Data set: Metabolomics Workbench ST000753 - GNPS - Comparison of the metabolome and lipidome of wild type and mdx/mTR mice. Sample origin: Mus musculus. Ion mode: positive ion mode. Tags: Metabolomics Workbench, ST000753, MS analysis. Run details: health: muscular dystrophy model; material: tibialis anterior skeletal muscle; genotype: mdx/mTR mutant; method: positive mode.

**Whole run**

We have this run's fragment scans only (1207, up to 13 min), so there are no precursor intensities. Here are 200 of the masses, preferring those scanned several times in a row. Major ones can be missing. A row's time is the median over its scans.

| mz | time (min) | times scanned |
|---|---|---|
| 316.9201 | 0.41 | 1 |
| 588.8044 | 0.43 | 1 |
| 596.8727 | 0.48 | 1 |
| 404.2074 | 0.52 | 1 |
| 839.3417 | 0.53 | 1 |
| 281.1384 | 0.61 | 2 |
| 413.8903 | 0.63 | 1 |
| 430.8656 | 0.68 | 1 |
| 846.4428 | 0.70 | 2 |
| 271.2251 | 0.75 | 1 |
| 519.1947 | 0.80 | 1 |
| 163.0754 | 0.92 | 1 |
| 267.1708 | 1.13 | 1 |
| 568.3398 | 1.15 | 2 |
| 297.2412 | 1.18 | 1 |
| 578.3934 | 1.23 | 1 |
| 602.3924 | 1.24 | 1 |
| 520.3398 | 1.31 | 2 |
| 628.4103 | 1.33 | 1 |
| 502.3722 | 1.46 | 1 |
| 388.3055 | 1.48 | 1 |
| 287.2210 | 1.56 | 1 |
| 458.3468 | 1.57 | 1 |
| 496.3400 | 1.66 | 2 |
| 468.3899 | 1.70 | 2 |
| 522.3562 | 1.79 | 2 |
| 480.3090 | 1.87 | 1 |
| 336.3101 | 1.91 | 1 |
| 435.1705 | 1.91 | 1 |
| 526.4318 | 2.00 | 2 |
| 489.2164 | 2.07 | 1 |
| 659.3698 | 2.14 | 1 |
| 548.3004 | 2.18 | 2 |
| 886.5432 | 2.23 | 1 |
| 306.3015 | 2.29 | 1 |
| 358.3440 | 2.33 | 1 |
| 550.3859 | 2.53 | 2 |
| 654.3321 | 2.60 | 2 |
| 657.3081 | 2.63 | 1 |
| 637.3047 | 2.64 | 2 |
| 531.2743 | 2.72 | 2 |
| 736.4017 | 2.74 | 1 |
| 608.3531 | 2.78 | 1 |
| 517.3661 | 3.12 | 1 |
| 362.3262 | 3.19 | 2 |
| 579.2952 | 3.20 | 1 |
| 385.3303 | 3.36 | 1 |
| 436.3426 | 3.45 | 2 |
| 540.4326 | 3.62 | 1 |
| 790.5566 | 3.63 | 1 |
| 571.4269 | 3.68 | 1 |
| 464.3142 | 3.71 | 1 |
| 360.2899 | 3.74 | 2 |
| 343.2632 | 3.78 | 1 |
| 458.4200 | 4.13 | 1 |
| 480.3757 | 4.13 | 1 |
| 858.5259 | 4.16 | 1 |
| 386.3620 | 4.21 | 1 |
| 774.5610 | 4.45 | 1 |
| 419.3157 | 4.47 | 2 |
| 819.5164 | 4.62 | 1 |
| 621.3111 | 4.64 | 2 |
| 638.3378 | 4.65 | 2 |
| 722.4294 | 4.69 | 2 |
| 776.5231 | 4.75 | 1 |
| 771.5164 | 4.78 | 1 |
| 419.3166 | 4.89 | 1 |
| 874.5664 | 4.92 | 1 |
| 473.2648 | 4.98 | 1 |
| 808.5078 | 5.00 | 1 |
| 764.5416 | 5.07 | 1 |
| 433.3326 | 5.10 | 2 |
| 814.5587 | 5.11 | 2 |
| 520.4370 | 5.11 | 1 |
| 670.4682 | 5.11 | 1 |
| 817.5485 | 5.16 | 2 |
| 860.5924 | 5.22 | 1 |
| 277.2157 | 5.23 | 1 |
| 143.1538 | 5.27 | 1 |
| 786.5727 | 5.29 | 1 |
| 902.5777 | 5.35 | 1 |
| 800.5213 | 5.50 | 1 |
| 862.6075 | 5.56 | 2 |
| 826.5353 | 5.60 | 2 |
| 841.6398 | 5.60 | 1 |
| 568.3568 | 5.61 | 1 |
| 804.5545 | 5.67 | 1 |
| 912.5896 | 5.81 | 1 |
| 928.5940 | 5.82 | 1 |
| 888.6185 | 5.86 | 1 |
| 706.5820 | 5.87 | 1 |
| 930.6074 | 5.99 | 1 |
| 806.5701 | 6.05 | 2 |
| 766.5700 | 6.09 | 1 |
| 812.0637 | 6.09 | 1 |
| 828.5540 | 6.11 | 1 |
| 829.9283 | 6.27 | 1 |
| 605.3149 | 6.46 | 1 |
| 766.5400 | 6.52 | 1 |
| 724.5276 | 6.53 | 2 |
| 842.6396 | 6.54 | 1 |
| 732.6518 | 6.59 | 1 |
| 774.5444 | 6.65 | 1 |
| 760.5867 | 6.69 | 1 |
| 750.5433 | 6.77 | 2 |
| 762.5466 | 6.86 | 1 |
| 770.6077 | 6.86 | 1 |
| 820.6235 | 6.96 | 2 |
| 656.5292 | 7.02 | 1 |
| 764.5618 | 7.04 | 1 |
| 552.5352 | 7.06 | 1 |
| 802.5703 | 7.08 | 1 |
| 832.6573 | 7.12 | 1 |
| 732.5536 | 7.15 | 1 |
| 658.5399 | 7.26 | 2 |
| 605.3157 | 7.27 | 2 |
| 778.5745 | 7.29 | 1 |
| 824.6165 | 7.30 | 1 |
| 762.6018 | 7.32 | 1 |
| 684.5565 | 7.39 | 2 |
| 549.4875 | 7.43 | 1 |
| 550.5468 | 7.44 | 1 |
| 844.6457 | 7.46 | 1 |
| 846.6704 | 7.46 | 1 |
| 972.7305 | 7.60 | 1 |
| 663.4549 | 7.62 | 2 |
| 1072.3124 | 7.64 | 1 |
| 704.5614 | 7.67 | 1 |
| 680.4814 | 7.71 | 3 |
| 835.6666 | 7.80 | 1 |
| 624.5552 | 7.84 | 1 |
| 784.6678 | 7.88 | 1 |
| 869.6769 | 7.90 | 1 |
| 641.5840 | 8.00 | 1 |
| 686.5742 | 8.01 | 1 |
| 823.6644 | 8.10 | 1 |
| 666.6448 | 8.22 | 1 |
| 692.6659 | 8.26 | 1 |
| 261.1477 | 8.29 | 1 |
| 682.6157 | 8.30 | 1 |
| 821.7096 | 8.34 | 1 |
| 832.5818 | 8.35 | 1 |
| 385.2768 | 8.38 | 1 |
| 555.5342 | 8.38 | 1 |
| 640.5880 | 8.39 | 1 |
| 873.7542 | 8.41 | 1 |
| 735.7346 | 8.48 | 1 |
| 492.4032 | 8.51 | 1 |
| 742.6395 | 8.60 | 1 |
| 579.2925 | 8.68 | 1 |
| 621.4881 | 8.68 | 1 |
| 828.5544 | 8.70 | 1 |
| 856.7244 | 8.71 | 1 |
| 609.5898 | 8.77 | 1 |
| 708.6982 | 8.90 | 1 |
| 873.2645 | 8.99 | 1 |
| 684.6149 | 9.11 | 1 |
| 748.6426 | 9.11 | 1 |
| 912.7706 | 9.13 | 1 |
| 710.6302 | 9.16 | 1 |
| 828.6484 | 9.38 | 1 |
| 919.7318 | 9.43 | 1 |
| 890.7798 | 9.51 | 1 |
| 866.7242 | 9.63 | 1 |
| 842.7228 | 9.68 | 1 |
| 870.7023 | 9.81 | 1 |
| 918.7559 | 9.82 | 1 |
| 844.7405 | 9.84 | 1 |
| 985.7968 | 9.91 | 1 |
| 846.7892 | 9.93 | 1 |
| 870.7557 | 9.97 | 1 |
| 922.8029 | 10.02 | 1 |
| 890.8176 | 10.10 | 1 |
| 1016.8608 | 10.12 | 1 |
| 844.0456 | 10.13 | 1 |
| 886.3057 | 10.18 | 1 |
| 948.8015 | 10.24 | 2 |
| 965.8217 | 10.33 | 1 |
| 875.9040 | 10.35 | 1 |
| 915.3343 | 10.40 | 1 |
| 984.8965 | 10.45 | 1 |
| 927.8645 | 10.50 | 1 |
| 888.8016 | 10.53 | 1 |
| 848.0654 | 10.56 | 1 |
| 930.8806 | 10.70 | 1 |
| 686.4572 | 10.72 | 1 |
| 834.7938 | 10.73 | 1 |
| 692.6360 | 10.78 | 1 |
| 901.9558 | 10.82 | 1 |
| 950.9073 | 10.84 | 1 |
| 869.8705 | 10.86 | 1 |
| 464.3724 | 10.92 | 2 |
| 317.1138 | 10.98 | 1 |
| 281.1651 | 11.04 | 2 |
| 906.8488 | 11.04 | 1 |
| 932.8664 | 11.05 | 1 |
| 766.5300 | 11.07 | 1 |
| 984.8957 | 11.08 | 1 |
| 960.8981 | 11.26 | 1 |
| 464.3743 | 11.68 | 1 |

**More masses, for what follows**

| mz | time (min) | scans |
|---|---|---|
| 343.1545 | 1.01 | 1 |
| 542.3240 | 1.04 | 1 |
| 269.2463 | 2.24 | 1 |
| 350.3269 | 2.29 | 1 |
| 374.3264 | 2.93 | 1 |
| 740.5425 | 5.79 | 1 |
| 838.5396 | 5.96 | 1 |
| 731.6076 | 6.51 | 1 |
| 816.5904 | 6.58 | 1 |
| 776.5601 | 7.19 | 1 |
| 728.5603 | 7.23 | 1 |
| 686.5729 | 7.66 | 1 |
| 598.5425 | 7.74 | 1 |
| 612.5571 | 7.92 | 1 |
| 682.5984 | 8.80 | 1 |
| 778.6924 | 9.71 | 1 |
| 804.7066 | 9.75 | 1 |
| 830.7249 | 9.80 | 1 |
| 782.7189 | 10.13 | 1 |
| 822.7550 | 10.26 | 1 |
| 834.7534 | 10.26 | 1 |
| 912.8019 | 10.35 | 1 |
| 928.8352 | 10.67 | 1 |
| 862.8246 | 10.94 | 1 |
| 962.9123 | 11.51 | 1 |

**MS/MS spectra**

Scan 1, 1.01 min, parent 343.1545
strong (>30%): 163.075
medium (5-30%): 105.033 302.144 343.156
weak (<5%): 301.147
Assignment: [M+H]+ of C20H22O5; best candidate, uncertain: Di(propylene glycol) dibenzoate, CC(COCC(C)OC(=O)c1ccccc1)OC(=O)c1ccccc1. Class: Benzene and substituted derivatives.
Fragment ions:
- m/z 105.033 C7H5O+
- m/z 163.075 C10H11O2+
- m/z 343.156 C20H23O5+ (precursor)
Structure candidates for C20H22O5 [M+H]+, most likely first:
- Di(propylene glycol) dibenzoate, CC(COCC(C)OC(=O)c1ccccc1)OC(=O)c1ccccc1 (0.69)
- 2-(2-benzoyloxypropoxy)propyl benzoate, CC(COC(=O)c1ccccc1)OCC(C)OC(=O)c1ccccc1 (0.09)
- 3-(3-benzoyloxypropoxy)propyl benzoate, O=C(OCCCOCCCOC(=O)c1ccccc1)c1ccccc1 (0.08)
- 2-(1-benzoyloxypropan-2-yloxy)propyl benzoate, CC(COC(=O)c1ccccc1)OC(C)COC(=O)c1ccccc1 (0.08)
- something else (0.06)

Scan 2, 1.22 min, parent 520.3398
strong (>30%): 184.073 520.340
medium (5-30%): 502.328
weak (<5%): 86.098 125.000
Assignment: [M+H]+ of LPC 18:2, C26H50NO7P; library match, given at the level the spectrum supports. Class: lysophosphatidylcholine.
Fragment ions:
- m/z 125.000 C2H6O4P+
- m/z 184.073 C5H15NO4P+
- m/z 502.328 C26H49NO6P+ (H2O lost)
- m/z 520.340 C26H51NO7P+ (precursor)

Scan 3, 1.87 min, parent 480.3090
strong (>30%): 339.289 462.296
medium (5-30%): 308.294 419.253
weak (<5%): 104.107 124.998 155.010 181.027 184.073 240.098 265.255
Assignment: [M+H]+ of LPE 18:1, C23H46NO7P (rule-based lipid annotation). Double-bond position and branching are not determined.
Fragment ions:
- m/z 308.294 C20H38NO+
- m/z 339.289 C21H39O3+
- m/z 419.253 C21H40O6P+ (C2H7NO lost)
- m/z 462.296 C23H45NO6P+ (H2O lost)

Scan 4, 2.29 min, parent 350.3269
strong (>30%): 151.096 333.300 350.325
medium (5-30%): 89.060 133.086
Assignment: Tentatively 2-[2-(2-tridecoxyethoxy)ethoxy]ethanol, CCCCCCCCCCCCCOCCOCCOCCO or a related isomer (C19H40O4, [M+NH4]+). Class: Organooxygen compounds.
Fragment ions:
- m/z 151.096 C6H15O4+
- m/z 333.300 C19H41O4+ (NH3 lost)
- m/z 350.325 C19H44NO4+ (precursor)

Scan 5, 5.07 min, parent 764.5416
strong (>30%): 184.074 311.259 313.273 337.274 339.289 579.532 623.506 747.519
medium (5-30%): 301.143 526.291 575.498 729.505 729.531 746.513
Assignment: phosphatidylserine; PS 34:0; C40H78NO10P; [M+H]+. Sum composition; the individual chains are not resolved.
Fragment ions:
- m/z 301.143 C18H21O4+
- m/z 311.259 C19H35O3+
- m/z 313.273 C19H37O3+
- m/z 337.274 C21H37O3+
- m/z 339.289 C21H39O3+
- m/z 579.532 C37H71O4+
- m/z 729.505 C40H74O9P+ (H2O + NH3 lost)
- m/z 729.531 C40H76NO8P+•
- m/z 746.513 C40H75O10P+•
- m/z 747.519 C40H76O10P+ (NH3 lost)

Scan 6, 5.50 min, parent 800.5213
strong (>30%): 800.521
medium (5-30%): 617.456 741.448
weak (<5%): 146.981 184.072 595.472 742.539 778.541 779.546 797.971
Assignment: Tentatively the lipid PC 36:6 (C44H76NO8P, [M+Na]+).
Fragment ions:
- m/z 741.448 C41H67NaO8P+ (C3H9N lost)
- m/z 800.521 C44H76NNaO8P+ (precursor)

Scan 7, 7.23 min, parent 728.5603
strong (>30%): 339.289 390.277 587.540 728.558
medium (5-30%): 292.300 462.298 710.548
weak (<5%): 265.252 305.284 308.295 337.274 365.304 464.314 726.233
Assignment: Tentatively the lipid PE O-36:3 (C41H78NO7P, [M+H]+).
Fragment ions:
- m/z 292.300 C20H38N+
- m/z 305.284 C21H37O+
- m/z 339.289 C21H39O3+
- m/z 365.304 C23H41O3+
- m/z 462.298 C23H45NO6P+
- m/z 587.540 C39H71O3+
- m/z 710.548 C41H77NO6P+ (H2O lost)
- m/z 728.558 C41H79NO7P+ (precursor)

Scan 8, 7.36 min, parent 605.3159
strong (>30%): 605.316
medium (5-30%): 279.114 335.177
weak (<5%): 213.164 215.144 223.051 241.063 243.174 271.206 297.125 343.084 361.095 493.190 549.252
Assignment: Putatively Bis (2,4-di-tert-butylphenyl) pentaerythritol diphosphite (C33H50O6P2, [M+H]+): CC(C)(C)c1ccc(OP2OCC3(COP(Oc4ccc(C(C)(C)C)cc4C(C)(C)C)OC3)CO2)c(C(C)(C)C)c1.
Fragment ions:
- m/z 213.164 C16H21+
- m/z 215.144 C15H19O+
- m/z 223.051 C11H12O3P+
- m/z 243.174 C17H23O+
- m/z 271.206 C19H27O+
- m/z 279.114 C15H20O3P+
- m/z 335.177 C19H28O3P+
- m/z 605.316 C33H51O6P2+ (precursor)

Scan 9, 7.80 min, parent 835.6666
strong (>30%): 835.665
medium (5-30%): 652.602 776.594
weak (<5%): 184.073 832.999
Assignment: [M+Na]+ of SM 42:2;O2, C47H93N2O6P.
Fragment ions:
- m/z 776.594 C44H84NNaO6P+ (C3H9N lost)
- m/z 835.665 C47H93N2NaO6P+ (precursor)

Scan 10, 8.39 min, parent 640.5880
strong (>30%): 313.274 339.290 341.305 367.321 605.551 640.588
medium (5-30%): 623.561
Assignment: Lipid: DG 36:1 (C39H74O5, [M+NH4]+).
Fragment ions:
- m/z 313.274 C19H37O3+
- m/z 339.290 C21H39O3+
- m/z 341.305 C21H41O3+
- m/z 367.321 C23H43O3+
- m/z 605.551 C39H73O4+ (H2O + NH3 lost)
- m/z 623.561 C39H75O5+ (NH3 lost)
- m/z 640.588 C39H78NO5+ (precursor)

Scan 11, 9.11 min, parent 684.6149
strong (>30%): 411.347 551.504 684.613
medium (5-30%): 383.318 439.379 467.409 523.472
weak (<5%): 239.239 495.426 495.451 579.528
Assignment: triacylglycerol; TG 38:0; C41H78O6; [M+NH4]+.
Fragment ions:
- m/z 383.318 C23H43O4+
- m/z 411.347 C25H47O4+
- m/z 439.379 C27H51O4+
- m/z 467.409 C29H55O4+
- m/z 523.472 C33H63O4+
- m/z 551.504 C35H67O4+
- m/z 684.613 C41H82NO6+ (precursor)

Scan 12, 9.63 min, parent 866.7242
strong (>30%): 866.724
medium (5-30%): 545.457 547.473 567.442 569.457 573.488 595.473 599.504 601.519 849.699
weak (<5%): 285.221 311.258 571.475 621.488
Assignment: triacylglycerol; TG 52:7; C55H92O6; [M+NH4]+.
Fragment ions:
- m/z 285.221 C20H29O+
- m/z 311.258 C19H35O3+
- m/z 545.457 C35H61O4+
- m/z 547.473 C35H63O4+
- m/z 567.442 C37H59O4+
- m/z 569.457 C37H61O4+
- m/z 571.475 C37H63O4+
- m/z 573.488 C37H65O4+
- m/z 595.473 C39H63O4+
- m/z 599.504 C39H67O4+
- m/z 601.519 C39H69O4+
- m/z 621.488 C41H65O4+
- m/z 849.699 C55H93O6+ (NH3 lost)
- m/z 866.724 C55H96NO6+ (precursor)

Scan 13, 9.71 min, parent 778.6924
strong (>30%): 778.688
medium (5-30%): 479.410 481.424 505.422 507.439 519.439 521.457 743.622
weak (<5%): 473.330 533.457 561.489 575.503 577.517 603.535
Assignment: triacylglycerol; TG 45:2; C48H88O6; [M+NH4]+.
Fragment ions:
- m/z 479.410 C30H55O4+
- m/z 481.424 C30H57O4+
- m/z 505.422 C32H57O4+
- m/z 507.439 C32H59O4+
- m/z 519.439 C33H59O4+
- m/z 521.457 C33H61O4+
- m/z 533.457 C34H61O4+
- m/z 561.489 C36H65O4+
- m/z 575.503 C37H67O4+
- m/z 577.517 C37H69O4+
- m/z 603.535 C39H71O4+
- m/z 778.688 C48H92NO6+ (precursor)

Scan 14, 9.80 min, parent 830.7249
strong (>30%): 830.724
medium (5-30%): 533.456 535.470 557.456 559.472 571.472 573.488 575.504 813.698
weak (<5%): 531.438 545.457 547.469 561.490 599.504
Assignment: Level 3: TG 49:4 | C52H92O6 | [M+NH4]+.
Fragment ions:
- m/z 531.438 C34H59O4+
- m/z 533.456 C34H61O4+
- m/z 535.470 C34H63O4+
- m/z 545.457 C35H61O4+
- m/z 547.469 C35H63O4+
- m/z 557.456 C36H61O4+
- m/z 559.472 C36H63O4+
- m/z 561.490 C36H65O4+
- m/z 571.472 C37H63O4+
- m/z 573.488 C37H65O4+
- m/z 575.504 C37H67O4+
- m/z 599.504 C39H67O4+
- m/z 813.698 C52H93O6+ (NH3 lost)
- m/z 830.724 C52H96NO6+ (precursor)

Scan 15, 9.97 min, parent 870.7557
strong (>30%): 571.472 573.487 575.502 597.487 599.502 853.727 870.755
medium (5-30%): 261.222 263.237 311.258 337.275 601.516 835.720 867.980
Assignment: triacylglycerol; TG 52:5; C55H96O6; [M+NH4]+.
Fragment ions:
- m/z 261.222 C18H29O+
- m/z 263.237 C18H31O+
- m/z 311.258 C19H35O3+
- m/z 337.275 C21H37O3+
- m/z 571.472 C37H63O4+
- m/z 573.487 C37H65O4+
- m/z 575.502 C37H67O4+
- m/z 597.487 C39H65O4+
- m/z 599.502 C39H67O4+
- m/z 601.516 C39H69O4+
- m/z 835.720 C55H95O5+ (H2O + NH3 lost)
- m/z 853.727 C55H97O6+ (NH3 lost)
- m/z 870.755 C55H100NO6+ (precursor)

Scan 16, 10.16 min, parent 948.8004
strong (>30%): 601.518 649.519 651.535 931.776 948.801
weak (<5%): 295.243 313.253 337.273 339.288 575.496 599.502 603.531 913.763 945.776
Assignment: [M+NH4]+ of TG 58:8, C61H102O6 (rule-based lipid annotation). Sum composition; the individual chains are not resolved.
Fragment ions:
- m/z 295.243 C22H31+
- m/z 313.253 C22H33O+
- m/z 337.273 C21H37O3+
- m/z 339.288 C21H39O3+
- m/z 599.502 C39H67O4+
- m/z 601.518 C39H69O4+
- m/z 603.531 C39H71O4+
- m/z 649.519 C43H69O4+
- m/z 651.535 C43H71O4+
- m/z 913.763 C61H101O5+ (H2O + NH3 lost)
- m/z 931.776 C61H103O6+ (NH3 lost)
- m/z 948.801 C61H106NO6+ (precursor)

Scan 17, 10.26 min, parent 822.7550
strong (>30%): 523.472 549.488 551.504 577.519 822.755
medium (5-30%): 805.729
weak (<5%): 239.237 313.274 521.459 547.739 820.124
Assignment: Level 3: TG 48:1 | C51H96O6 | [M+NH4]+.
Fragment ions:
- m/z 523.472 C33H63O4+
- m/z 549.488 C35H65O4+
- m/z 551.504 C35H67O4+
- m/z 577.519 C37H69O4+
- m/z 805.729 C51H97O6+ (NH3 lost)
- m/z 822.755 C51H100NO6+ (precursor)

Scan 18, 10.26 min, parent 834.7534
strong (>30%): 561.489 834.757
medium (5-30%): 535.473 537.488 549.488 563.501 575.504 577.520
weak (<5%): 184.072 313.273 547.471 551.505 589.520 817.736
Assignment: triacylglycerol; TG 49:2; C52H96O6; [M+NH4]+. Sum composition; the individual chains are not resolved.
Fragment ions:
- m/z 313.273 C19H37O3+
- m/z 535.473 C34H63O4+
- m/z 537.488 C34H65O4+
- m/z 547.471 C35H63O4+
- m/z 549.488 C35H65O4+
- m/z 551.505 C35H67O4+
- m/z 561.489 C36H65O4+
- m/z 563.501 C36H67O4+
- m/z 575.504 C37H67O4+
- m/z 577.520 C37H69O4+
- m/z 589.520 C38H69O4+
- m/z 834.757 C52H100NO6+ (precursor)

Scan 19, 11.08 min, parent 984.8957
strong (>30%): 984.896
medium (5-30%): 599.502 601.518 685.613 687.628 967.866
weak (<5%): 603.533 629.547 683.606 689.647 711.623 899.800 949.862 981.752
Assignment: [M+NH4]+ of TG 60:4, C63H114O6 (rule-based lipid annotation).
Fragment ions:
- m/z 599.502 C39H67O4+
- m/z 601.518 C39H69O4+
- m/z 603.533 C39H71O4+
- m/z 685.613 C45H81O4+
- m/z 687.628 C45H83O4+
- m/z 689.647 C45H85O4+
- m/z 967.866 C63H115O6+ (NH3 lost)
- m/z 984.896 C63H118NO6+ (precursor)

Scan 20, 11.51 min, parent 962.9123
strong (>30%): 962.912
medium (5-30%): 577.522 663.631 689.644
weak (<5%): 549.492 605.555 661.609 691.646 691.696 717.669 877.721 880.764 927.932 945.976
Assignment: [M+NH4]+ of TG 58:1, C61H116O6 (rule-based lipid annotation).
Fragment ions:
- m/z 577.522 C37H69O4+
- m/z 661.609 C43H81O4+
- m/z 663.631 C43H83O4+
- m/z 689.644 C45H85O4+
- m/z 691.696 C46H91O3+
- m/z 962.912 C61H120NO6+ (precursor)

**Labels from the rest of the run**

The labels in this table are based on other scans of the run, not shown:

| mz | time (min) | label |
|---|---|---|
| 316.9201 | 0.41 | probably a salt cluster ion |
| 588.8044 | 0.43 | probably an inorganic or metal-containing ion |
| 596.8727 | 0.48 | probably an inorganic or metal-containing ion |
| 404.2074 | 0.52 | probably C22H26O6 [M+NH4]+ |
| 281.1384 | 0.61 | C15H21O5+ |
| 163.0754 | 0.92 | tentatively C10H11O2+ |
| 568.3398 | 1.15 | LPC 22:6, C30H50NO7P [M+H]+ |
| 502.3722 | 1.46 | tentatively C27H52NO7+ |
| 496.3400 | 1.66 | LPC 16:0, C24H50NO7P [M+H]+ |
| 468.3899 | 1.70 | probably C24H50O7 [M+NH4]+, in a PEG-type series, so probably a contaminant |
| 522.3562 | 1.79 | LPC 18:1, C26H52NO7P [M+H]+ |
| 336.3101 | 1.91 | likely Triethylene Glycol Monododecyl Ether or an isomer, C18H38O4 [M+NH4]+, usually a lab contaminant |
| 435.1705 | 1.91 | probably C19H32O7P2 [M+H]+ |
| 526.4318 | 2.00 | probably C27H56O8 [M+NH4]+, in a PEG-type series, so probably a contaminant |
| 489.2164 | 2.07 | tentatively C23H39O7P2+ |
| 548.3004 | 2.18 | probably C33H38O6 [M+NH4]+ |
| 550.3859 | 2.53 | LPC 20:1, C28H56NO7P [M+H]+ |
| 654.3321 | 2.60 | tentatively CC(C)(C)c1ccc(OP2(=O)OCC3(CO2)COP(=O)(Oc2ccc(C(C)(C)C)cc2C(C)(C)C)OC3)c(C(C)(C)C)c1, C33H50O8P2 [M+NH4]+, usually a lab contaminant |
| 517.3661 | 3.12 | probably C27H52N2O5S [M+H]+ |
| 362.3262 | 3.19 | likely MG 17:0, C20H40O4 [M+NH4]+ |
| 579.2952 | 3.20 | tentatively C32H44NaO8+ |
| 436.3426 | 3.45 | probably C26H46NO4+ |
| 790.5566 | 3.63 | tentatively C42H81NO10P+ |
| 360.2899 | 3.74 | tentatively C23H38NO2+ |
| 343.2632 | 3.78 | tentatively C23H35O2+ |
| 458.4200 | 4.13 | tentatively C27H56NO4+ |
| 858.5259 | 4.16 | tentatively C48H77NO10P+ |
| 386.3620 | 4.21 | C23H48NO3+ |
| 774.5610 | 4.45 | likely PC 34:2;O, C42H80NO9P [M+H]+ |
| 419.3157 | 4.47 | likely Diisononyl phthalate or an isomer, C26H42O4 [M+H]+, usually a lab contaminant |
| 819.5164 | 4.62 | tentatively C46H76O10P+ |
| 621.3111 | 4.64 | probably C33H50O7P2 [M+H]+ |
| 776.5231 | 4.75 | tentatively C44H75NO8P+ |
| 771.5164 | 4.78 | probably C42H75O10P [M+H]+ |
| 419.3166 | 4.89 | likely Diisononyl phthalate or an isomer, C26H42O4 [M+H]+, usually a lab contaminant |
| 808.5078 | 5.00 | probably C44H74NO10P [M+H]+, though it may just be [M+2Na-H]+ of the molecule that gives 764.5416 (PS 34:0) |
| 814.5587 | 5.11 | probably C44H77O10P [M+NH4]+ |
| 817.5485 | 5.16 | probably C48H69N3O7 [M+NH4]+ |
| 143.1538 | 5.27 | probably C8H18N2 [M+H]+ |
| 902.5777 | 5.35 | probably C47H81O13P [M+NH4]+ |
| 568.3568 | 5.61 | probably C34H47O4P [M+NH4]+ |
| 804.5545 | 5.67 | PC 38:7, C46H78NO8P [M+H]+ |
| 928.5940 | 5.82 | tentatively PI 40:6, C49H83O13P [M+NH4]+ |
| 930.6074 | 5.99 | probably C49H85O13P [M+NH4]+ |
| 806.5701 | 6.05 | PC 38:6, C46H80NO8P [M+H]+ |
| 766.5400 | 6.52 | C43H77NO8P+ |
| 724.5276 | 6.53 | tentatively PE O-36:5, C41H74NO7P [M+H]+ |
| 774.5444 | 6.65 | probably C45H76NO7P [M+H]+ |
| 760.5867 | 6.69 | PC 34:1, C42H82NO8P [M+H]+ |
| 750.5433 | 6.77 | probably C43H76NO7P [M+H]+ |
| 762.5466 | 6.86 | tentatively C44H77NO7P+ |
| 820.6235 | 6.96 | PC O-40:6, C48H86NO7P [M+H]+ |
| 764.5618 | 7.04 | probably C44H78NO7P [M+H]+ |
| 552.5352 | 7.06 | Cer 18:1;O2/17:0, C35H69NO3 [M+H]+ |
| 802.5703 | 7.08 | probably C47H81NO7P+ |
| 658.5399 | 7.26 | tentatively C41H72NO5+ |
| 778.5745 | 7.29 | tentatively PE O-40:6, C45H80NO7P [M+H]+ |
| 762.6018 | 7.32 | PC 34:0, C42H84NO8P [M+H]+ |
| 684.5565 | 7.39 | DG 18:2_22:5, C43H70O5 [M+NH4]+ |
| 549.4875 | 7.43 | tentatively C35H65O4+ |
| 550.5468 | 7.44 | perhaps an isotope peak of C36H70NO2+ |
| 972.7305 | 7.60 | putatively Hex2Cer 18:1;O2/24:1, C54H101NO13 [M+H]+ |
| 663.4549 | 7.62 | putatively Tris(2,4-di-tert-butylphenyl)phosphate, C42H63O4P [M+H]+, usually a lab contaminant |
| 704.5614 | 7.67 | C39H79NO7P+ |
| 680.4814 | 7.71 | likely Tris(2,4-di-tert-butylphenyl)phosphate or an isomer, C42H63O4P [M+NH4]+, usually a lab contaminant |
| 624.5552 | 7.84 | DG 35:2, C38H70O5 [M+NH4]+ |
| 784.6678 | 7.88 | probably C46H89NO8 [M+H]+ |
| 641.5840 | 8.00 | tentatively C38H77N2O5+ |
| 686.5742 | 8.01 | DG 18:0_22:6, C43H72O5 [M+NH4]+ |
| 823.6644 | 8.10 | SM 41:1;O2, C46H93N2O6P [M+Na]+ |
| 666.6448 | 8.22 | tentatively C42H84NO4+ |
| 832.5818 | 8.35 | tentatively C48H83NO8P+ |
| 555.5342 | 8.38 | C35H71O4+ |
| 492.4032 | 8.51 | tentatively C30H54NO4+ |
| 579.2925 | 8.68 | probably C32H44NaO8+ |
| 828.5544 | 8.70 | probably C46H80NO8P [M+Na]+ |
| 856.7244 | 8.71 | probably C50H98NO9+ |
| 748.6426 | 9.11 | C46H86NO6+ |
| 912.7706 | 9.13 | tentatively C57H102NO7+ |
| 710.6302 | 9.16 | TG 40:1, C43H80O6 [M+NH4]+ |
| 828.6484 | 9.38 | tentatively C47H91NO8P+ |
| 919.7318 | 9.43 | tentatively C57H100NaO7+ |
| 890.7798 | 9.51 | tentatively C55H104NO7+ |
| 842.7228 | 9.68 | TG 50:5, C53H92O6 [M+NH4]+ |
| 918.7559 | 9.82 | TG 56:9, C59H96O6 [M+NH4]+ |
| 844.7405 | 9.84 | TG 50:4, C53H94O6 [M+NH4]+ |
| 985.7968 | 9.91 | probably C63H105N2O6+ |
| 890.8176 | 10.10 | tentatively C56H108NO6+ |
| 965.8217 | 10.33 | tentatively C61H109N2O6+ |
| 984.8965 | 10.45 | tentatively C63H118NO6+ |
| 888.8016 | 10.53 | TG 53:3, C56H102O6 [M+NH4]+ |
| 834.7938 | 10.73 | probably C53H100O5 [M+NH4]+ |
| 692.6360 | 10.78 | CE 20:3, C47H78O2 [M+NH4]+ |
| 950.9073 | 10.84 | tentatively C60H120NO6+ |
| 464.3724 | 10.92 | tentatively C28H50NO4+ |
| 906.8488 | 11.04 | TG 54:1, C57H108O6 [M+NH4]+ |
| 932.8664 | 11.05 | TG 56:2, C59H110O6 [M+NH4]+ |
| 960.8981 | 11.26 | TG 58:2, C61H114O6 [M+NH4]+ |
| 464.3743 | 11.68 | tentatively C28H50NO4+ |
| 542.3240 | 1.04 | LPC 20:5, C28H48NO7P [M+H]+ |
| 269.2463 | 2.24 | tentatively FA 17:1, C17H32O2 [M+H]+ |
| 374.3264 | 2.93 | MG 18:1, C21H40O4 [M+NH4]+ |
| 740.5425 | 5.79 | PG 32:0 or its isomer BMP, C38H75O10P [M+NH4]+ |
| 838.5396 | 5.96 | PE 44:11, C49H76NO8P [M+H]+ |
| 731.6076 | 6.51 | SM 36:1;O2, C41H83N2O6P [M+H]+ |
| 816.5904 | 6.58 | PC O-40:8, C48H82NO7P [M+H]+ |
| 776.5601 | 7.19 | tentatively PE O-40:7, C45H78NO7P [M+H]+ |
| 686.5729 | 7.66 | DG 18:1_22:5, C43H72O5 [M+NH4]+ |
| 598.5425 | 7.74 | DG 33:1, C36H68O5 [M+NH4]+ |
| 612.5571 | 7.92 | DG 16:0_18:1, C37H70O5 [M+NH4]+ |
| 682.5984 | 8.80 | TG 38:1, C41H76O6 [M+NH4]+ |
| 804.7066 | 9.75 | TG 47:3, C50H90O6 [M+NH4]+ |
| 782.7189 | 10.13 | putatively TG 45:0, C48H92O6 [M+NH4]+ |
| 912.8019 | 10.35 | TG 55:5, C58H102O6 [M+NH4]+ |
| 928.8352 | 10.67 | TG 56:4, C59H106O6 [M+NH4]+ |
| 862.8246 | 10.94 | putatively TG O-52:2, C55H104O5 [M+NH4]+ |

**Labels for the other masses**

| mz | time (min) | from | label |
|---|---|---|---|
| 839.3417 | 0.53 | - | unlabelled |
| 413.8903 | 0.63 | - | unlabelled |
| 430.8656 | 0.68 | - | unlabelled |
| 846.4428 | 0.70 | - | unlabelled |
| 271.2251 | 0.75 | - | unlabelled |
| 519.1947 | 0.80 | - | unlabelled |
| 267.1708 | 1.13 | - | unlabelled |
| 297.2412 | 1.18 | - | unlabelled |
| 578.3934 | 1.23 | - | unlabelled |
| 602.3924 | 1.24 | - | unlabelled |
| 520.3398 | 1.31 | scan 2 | putatively LPC 18:2, C26H50NO7P [M+H]+ |
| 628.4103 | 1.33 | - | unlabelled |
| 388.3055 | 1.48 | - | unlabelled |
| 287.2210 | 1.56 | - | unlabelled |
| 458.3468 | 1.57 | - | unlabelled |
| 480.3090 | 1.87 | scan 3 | LPE 18:1, C23H46NO7P [M+H]+ |
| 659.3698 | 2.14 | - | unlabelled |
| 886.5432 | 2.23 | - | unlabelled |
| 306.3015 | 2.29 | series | probably a PEG-type polymer or detergent, one of a series 44.026 Da apart in neutral mass |
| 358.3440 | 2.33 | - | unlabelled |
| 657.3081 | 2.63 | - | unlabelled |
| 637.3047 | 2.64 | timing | probably [M+H]+ of the molecule that gives 654.3321 (C33H50O8P2), usually a lab contaminant |
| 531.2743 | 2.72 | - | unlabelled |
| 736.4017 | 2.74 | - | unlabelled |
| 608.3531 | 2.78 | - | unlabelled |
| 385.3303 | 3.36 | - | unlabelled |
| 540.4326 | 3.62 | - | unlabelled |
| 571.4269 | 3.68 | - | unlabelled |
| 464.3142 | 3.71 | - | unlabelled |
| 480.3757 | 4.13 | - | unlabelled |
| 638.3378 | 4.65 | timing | probably [M+NH4]+ of the molecule that gives 621.3111 (C33H50O7P2) |
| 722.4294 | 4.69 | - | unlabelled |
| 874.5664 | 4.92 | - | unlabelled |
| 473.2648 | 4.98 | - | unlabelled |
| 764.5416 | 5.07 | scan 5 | PS 34:0, C40H78NO10P [M+H]+ |
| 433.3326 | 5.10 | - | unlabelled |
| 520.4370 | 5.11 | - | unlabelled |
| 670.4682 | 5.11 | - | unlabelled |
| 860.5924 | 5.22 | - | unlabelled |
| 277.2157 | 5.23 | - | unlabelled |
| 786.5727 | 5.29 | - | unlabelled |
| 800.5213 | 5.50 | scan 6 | tentatively PC 36:6, C44H76NO8P [M+Na]+ |
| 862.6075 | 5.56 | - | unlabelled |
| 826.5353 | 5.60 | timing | probably [M+Na]+ of the molecule that gives 804.5545 (PC 38:7) |
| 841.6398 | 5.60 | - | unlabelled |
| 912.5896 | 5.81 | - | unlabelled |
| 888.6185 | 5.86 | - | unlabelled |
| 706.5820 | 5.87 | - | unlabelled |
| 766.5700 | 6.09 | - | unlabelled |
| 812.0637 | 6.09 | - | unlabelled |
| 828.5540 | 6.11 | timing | probably [M+Na]+ of the molecule that gives 806.5701 (PC 38:6) |
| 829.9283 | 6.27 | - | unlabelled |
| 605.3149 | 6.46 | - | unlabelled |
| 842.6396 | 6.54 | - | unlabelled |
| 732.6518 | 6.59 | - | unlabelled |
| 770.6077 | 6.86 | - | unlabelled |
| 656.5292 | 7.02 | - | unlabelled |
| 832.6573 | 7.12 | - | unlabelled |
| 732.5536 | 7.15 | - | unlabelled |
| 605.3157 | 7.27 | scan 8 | putatively Bis (2,4-di-tert-butylphenyl) pentaerythritol diphosphite, C33H50O6P2 [M+H]+, usually a lab contaminant |
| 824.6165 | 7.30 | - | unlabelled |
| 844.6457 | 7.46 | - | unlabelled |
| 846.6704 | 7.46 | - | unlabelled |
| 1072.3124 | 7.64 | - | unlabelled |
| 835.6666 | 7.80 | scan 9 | SM 42:2;O2, C47H93N2O6P [M+Na]+ |
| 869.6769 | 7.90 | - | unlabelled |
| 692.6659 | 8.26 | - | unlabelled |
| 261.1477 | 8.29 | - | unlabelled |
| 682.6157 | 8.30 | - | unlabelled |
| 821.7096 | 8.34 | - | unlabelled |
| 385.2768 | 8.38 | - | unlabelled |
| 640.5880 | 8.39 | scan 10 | DG 36:1, C39H74O5 [M+NH4]+ |
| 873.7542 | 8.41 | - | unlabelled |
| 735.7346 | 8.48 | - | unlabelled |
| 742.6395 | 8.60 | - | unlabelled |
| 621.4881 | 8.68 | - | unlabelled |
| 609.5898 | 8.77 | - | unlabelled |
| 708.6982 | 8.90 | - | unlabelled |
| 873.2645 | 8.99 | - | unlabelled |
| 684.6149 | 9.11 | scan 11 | TG 38:0, C41H78O6 [M+NH4]+ |
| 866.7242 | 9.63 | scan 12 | TG 52:7, C55H92O6 [M+NH4]+ |
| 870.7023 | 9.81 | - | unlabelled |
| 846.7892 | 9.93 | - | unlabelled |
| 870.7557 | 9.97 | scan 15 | TG 52:5, C55H96O6 [M+NH4]+ |
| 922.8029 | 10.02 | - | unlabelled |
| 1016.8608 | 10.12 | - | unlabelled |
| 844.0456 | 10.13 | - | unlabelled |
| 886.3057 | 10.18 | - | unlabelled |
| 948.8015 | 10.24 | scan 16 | TG 58:8, C61H102O6 [M+NH4]+ |
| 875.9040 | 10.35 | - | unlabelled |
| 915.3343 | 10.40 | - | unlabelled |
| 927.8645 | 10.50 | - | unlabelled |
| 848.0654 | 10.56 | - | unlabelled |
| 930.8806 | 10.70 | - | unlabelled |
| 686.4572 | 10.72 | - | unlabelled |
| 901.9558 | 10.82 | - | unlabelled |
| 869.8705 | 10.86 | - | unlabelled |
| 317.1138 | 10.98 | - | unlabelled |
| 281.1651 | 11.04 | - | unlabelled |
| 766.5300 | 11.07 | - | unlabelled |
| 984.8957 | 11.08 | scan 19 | TG 60:4, C63H114O6 [M+NH4]+ |
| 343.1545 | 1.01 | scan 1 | tentatively Di(propylene glycol) dibenzoate, C20H22O5 [M+H]+, usually a lab contaminant |
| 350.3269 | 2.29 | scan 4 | tentatively 2-[2-(2-tridecoxyethoxy)ethoxy]ethanol or an isomer, C19H40O4 [M+NH4]+, usually a lab contaminant |
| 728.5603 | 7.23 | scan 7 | tentatively PE O-36:3, C41H78NO7P [M+H]+ |
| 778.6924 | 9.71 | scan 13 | TG 45:2, C48H88O6 [M+NH4]+ |
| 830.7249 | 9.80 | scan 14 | TG 49:4, C52H92O6 [M+NH4]+ |
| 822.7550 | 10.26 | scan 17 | TG 48:1, C51H96O6 [M+NH4]+ |
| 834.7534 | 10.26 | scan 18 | TG 49:2, C52H96O6 [M+NH4]+ |
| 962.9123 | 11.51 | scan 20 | TG 58:1, C61H116O6 [M+NH4]+ |

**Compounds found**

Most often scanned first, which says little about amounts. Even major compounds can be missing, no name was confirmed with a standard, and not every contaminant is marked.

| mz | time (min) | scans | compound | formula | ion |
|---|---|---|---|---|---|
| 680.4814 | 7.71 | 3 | likely Tris(2,4-di-tert-butylphenyl)phosphate or an isomer, usually a lab contaminant | C42H63O4P | [M+NH4]+ |
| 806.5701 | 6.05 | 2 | PC 38:6 | C46H80NO8P | [M+H]+ |
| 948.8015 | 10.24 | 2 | TG 58:8 | C61H102O6 | [M+NH4]+ |
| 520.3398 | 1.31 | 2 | putatively LPC 18:2 | C26H50NO7P | [M+H]+ |
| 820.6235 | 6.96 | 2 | PC O-40:6 | C48H86NO7P | [M+H]+ |
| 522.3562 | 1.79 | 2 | LPC 18:1 | C26H52NO7P | [M+H]+ |
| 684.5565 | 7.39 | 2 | DG 18:2_22:5 | C43H70O5 | [M+NH4]+ |
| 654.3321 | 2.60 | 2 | tentatively CC(C)(C)c1ccc(OP2(=O)OCC3(CO2)COP(=O)(Oc2ccc(C(C)(C)C)cc2C(C)(C)C)OC3)c(C(C)(C)C)c1, usually a lab contaminant | C33H50O8P2 | [M+NH4]+ |
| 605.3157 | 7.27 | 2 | putatively Bis (2,4-di-tert-butylphenyl) pentaerythritol diphosphite, usually a lab contaminant | C33H50O6P2 | [M+H]+ |
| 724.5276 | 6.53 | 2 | tentatively PE O-36:5 | C41H74NO7P | [M+H]+ |
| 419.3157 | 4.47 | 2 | likely Diisononyl phthalate or an isomer, usually a lab contaminant | C26H42O4 | [M+H]+ |
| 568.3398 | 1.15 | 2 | LPC 22:6 | C30H50NO7P | [M+H]+ |
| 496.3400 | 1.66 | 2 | LPC 16:0 | C24H50NO7P | [M+H]+ |
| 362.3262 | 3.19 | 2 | likely MG 17:0 | C20H40O4 | [M+NH4]+ |
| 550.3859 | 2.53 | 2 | LPC 20:1 | C28H56NO7P | [M+H]+ |
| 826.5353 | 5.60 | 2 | PC 38:7 | C46H78NO8P | probably [M+Na]+ |
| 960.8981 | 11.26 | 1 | TG 58:2 | C61H114O6 | [M+NH4]+ |
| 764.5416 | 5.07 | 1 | PS 34:0 | C40H78NO10P | [M+H]+ |
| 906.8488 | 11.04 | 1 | TG 54:1 | C57H108O6 | [M+NH4]+ |
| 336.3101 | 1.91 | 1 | likely Triethylene Glycol Monododecyl Ether or an isomer, usually a lab contaminant | C18H38O4 | [M+NH4]+ |
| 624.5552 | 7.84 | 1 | DG 35:2 | C38H70O5 | [M+NH4]+ |
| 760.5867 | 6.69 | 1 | PC 34:1 | C42H82NO8P | [M+H]+ |
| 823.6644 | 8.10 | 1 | SM 41:1;O2 | C46H93N2O6P | [M+Na]+ |
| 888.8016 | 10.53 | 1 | TG 53:3 | C56H102O6 | [M+NH4]+ |
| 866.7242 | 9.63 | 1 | TG 52:7 | C55H92O6 | [M+NH4]+ |
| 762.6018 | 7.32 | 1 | PC 34:0 | C42H84NO8P | [M+H]+ |
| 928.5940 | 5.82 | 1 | tentatively PI 40:6 | C49H83O13P | [M+NH4]+ |
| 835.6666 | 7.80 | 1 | SM 42:2;O2 | C47H93N2O6P | [M+Na]+ |
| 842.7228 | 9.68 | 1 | TG 50:5 | C53H92O6 | [M+NH4]+ |
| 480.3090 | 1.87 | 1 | LPE 18:1 | C23H46NO7P | [M+H]+ |
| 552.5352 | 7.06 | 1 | Cer 18:1;O2/17:0 | C35H69NO3 | [M+H]+ |
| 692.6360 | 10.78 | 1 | CE 20:3 | C47H78O2 | [M+NH4]+ |
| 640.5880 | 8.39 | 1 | DG 36:1 | C39H74O5 | [M+NH4]+ |
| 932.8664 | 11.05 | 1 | TG 56:2 | C59H110O6 | [M+NH4]+ |
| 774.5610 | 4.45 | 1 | likely PC 34:2;O | C42H80NO9P | [M+H]+ |
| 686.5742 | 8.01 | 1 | DG 18:0_22:6 | C43H72O5 | [M+NH4]+ |
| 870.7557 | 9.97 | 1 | TG 52:5 | C55H96O6 | [M+NH4]+ |
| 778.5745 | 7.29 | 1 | tentatively PE O-40:6 | C45H80NO7P | [M+H]+ |
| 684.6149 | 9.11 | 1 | TG 38:0 | C41H78O6 | [M+NH4]+ |
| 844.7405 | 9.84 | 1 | TG 50:4 | C53H94O6 | [M+NH4]+ |
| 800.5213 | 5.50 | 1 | tentatively PC 36:6 | C44H76NO8P | [M+Na]+ |
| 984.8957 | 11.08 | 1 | TG 60:4 | C63H114O6 | [M+NH4]+ |
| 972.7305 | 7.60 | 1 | putatively Hex2Cer 18:1;O2/24:1 | C54H101NO13 | [M+H]+ |
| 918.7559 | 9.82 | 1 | TG 56:9 | C59H96O6 | [M+NH4]+ |
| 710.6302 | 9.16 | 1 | TG 40:1 | C43H80O6 | [M+NH4]+ |
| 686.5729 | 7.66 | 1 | DG 18:1_22:5 | C43H72O5 | [M+NH4]+ |
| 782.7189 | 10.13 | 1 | putatively TG 45:0 | C48H92O6 | [M+NH4]+ |
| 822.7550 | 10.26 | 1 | TG 48:1 | C51H96O6 | [M+NH4]+ |
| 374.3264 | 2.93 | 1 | MG 18:1 | C21H40O4 | [M+NH4]+ |
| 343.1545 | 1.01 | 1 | tentatively Di(propylene glycol) dibenzoate, usually a lab contaminant | C20H22O5 | [M+H]+ |
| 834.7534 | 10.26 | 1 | TG 49:2 | C52H96O6 | [M+NH4]+ |
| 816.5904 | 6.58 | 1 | PC O-40:8 | C48H82NO7P | [M+H]+ |
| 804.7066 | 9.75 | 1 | TG 47:3 | C50H90O6 | [M+NH4]+ |
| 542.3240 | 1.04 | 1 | LPC 20:5 | C28H48NO7P | [M+H]+ |
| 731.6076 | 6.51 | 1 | SM 36:1;O2 | C41H83N2O6P | [M+H]+ |
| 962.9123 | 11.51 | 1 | TG 58:1 | C61H116O6 | [M+NH4]+ |
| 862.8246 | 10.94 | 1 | putatively TG O-52:2 | C55H104O5 | [M+NH4]+ |
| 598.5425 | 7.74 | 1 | DG 33:1 | C36H68O5 | [M+NH4]+ |
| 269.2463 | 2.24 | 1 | tentatively FA 17:1 | C17H32O2 | [M+H]+ |
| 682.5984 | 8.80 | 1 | TG 38:1 | C41H76O6 | [M+NH4]+ |
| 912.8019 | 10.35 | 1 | TG 55:5 | C58H102O6 | [M+NH4]+ |
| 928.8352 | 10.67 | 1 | TG 56:4 | C59H106O6 | [M+NH4]+ |
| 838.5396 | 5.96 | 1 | PE 44:11 | C49H76NO8P | [M+H]+ |
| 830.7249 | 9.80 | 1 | TG 49:4 | C52H92O6 | [M+NH4]+ |
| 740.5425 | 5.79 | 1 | PG 32:0 or its isomer BMP | C38H75O10P | [M+NH4]+ |
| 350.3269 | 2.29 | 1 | tentatively 2-[2-(2-tridecoxyethoxy)ethoxy]ethanol or an isomer, usually a lab contaminant | C19H40O4 | [M+NH4]+ |
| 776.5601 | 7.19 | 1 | tentatively PE O-40:7 | C45H78NO7P | [M+H]+ |
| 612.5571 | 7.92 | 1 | DG 16:0_18:1 | C37H70O5 | [M+NH4]+ |
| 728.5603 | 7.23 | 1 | tentatively PE O-36:3 | C41H78NO7P | [M+H]+ |
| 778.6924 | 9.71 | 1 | TG 45:2 | C48H88O6 | [M+NH4]+ |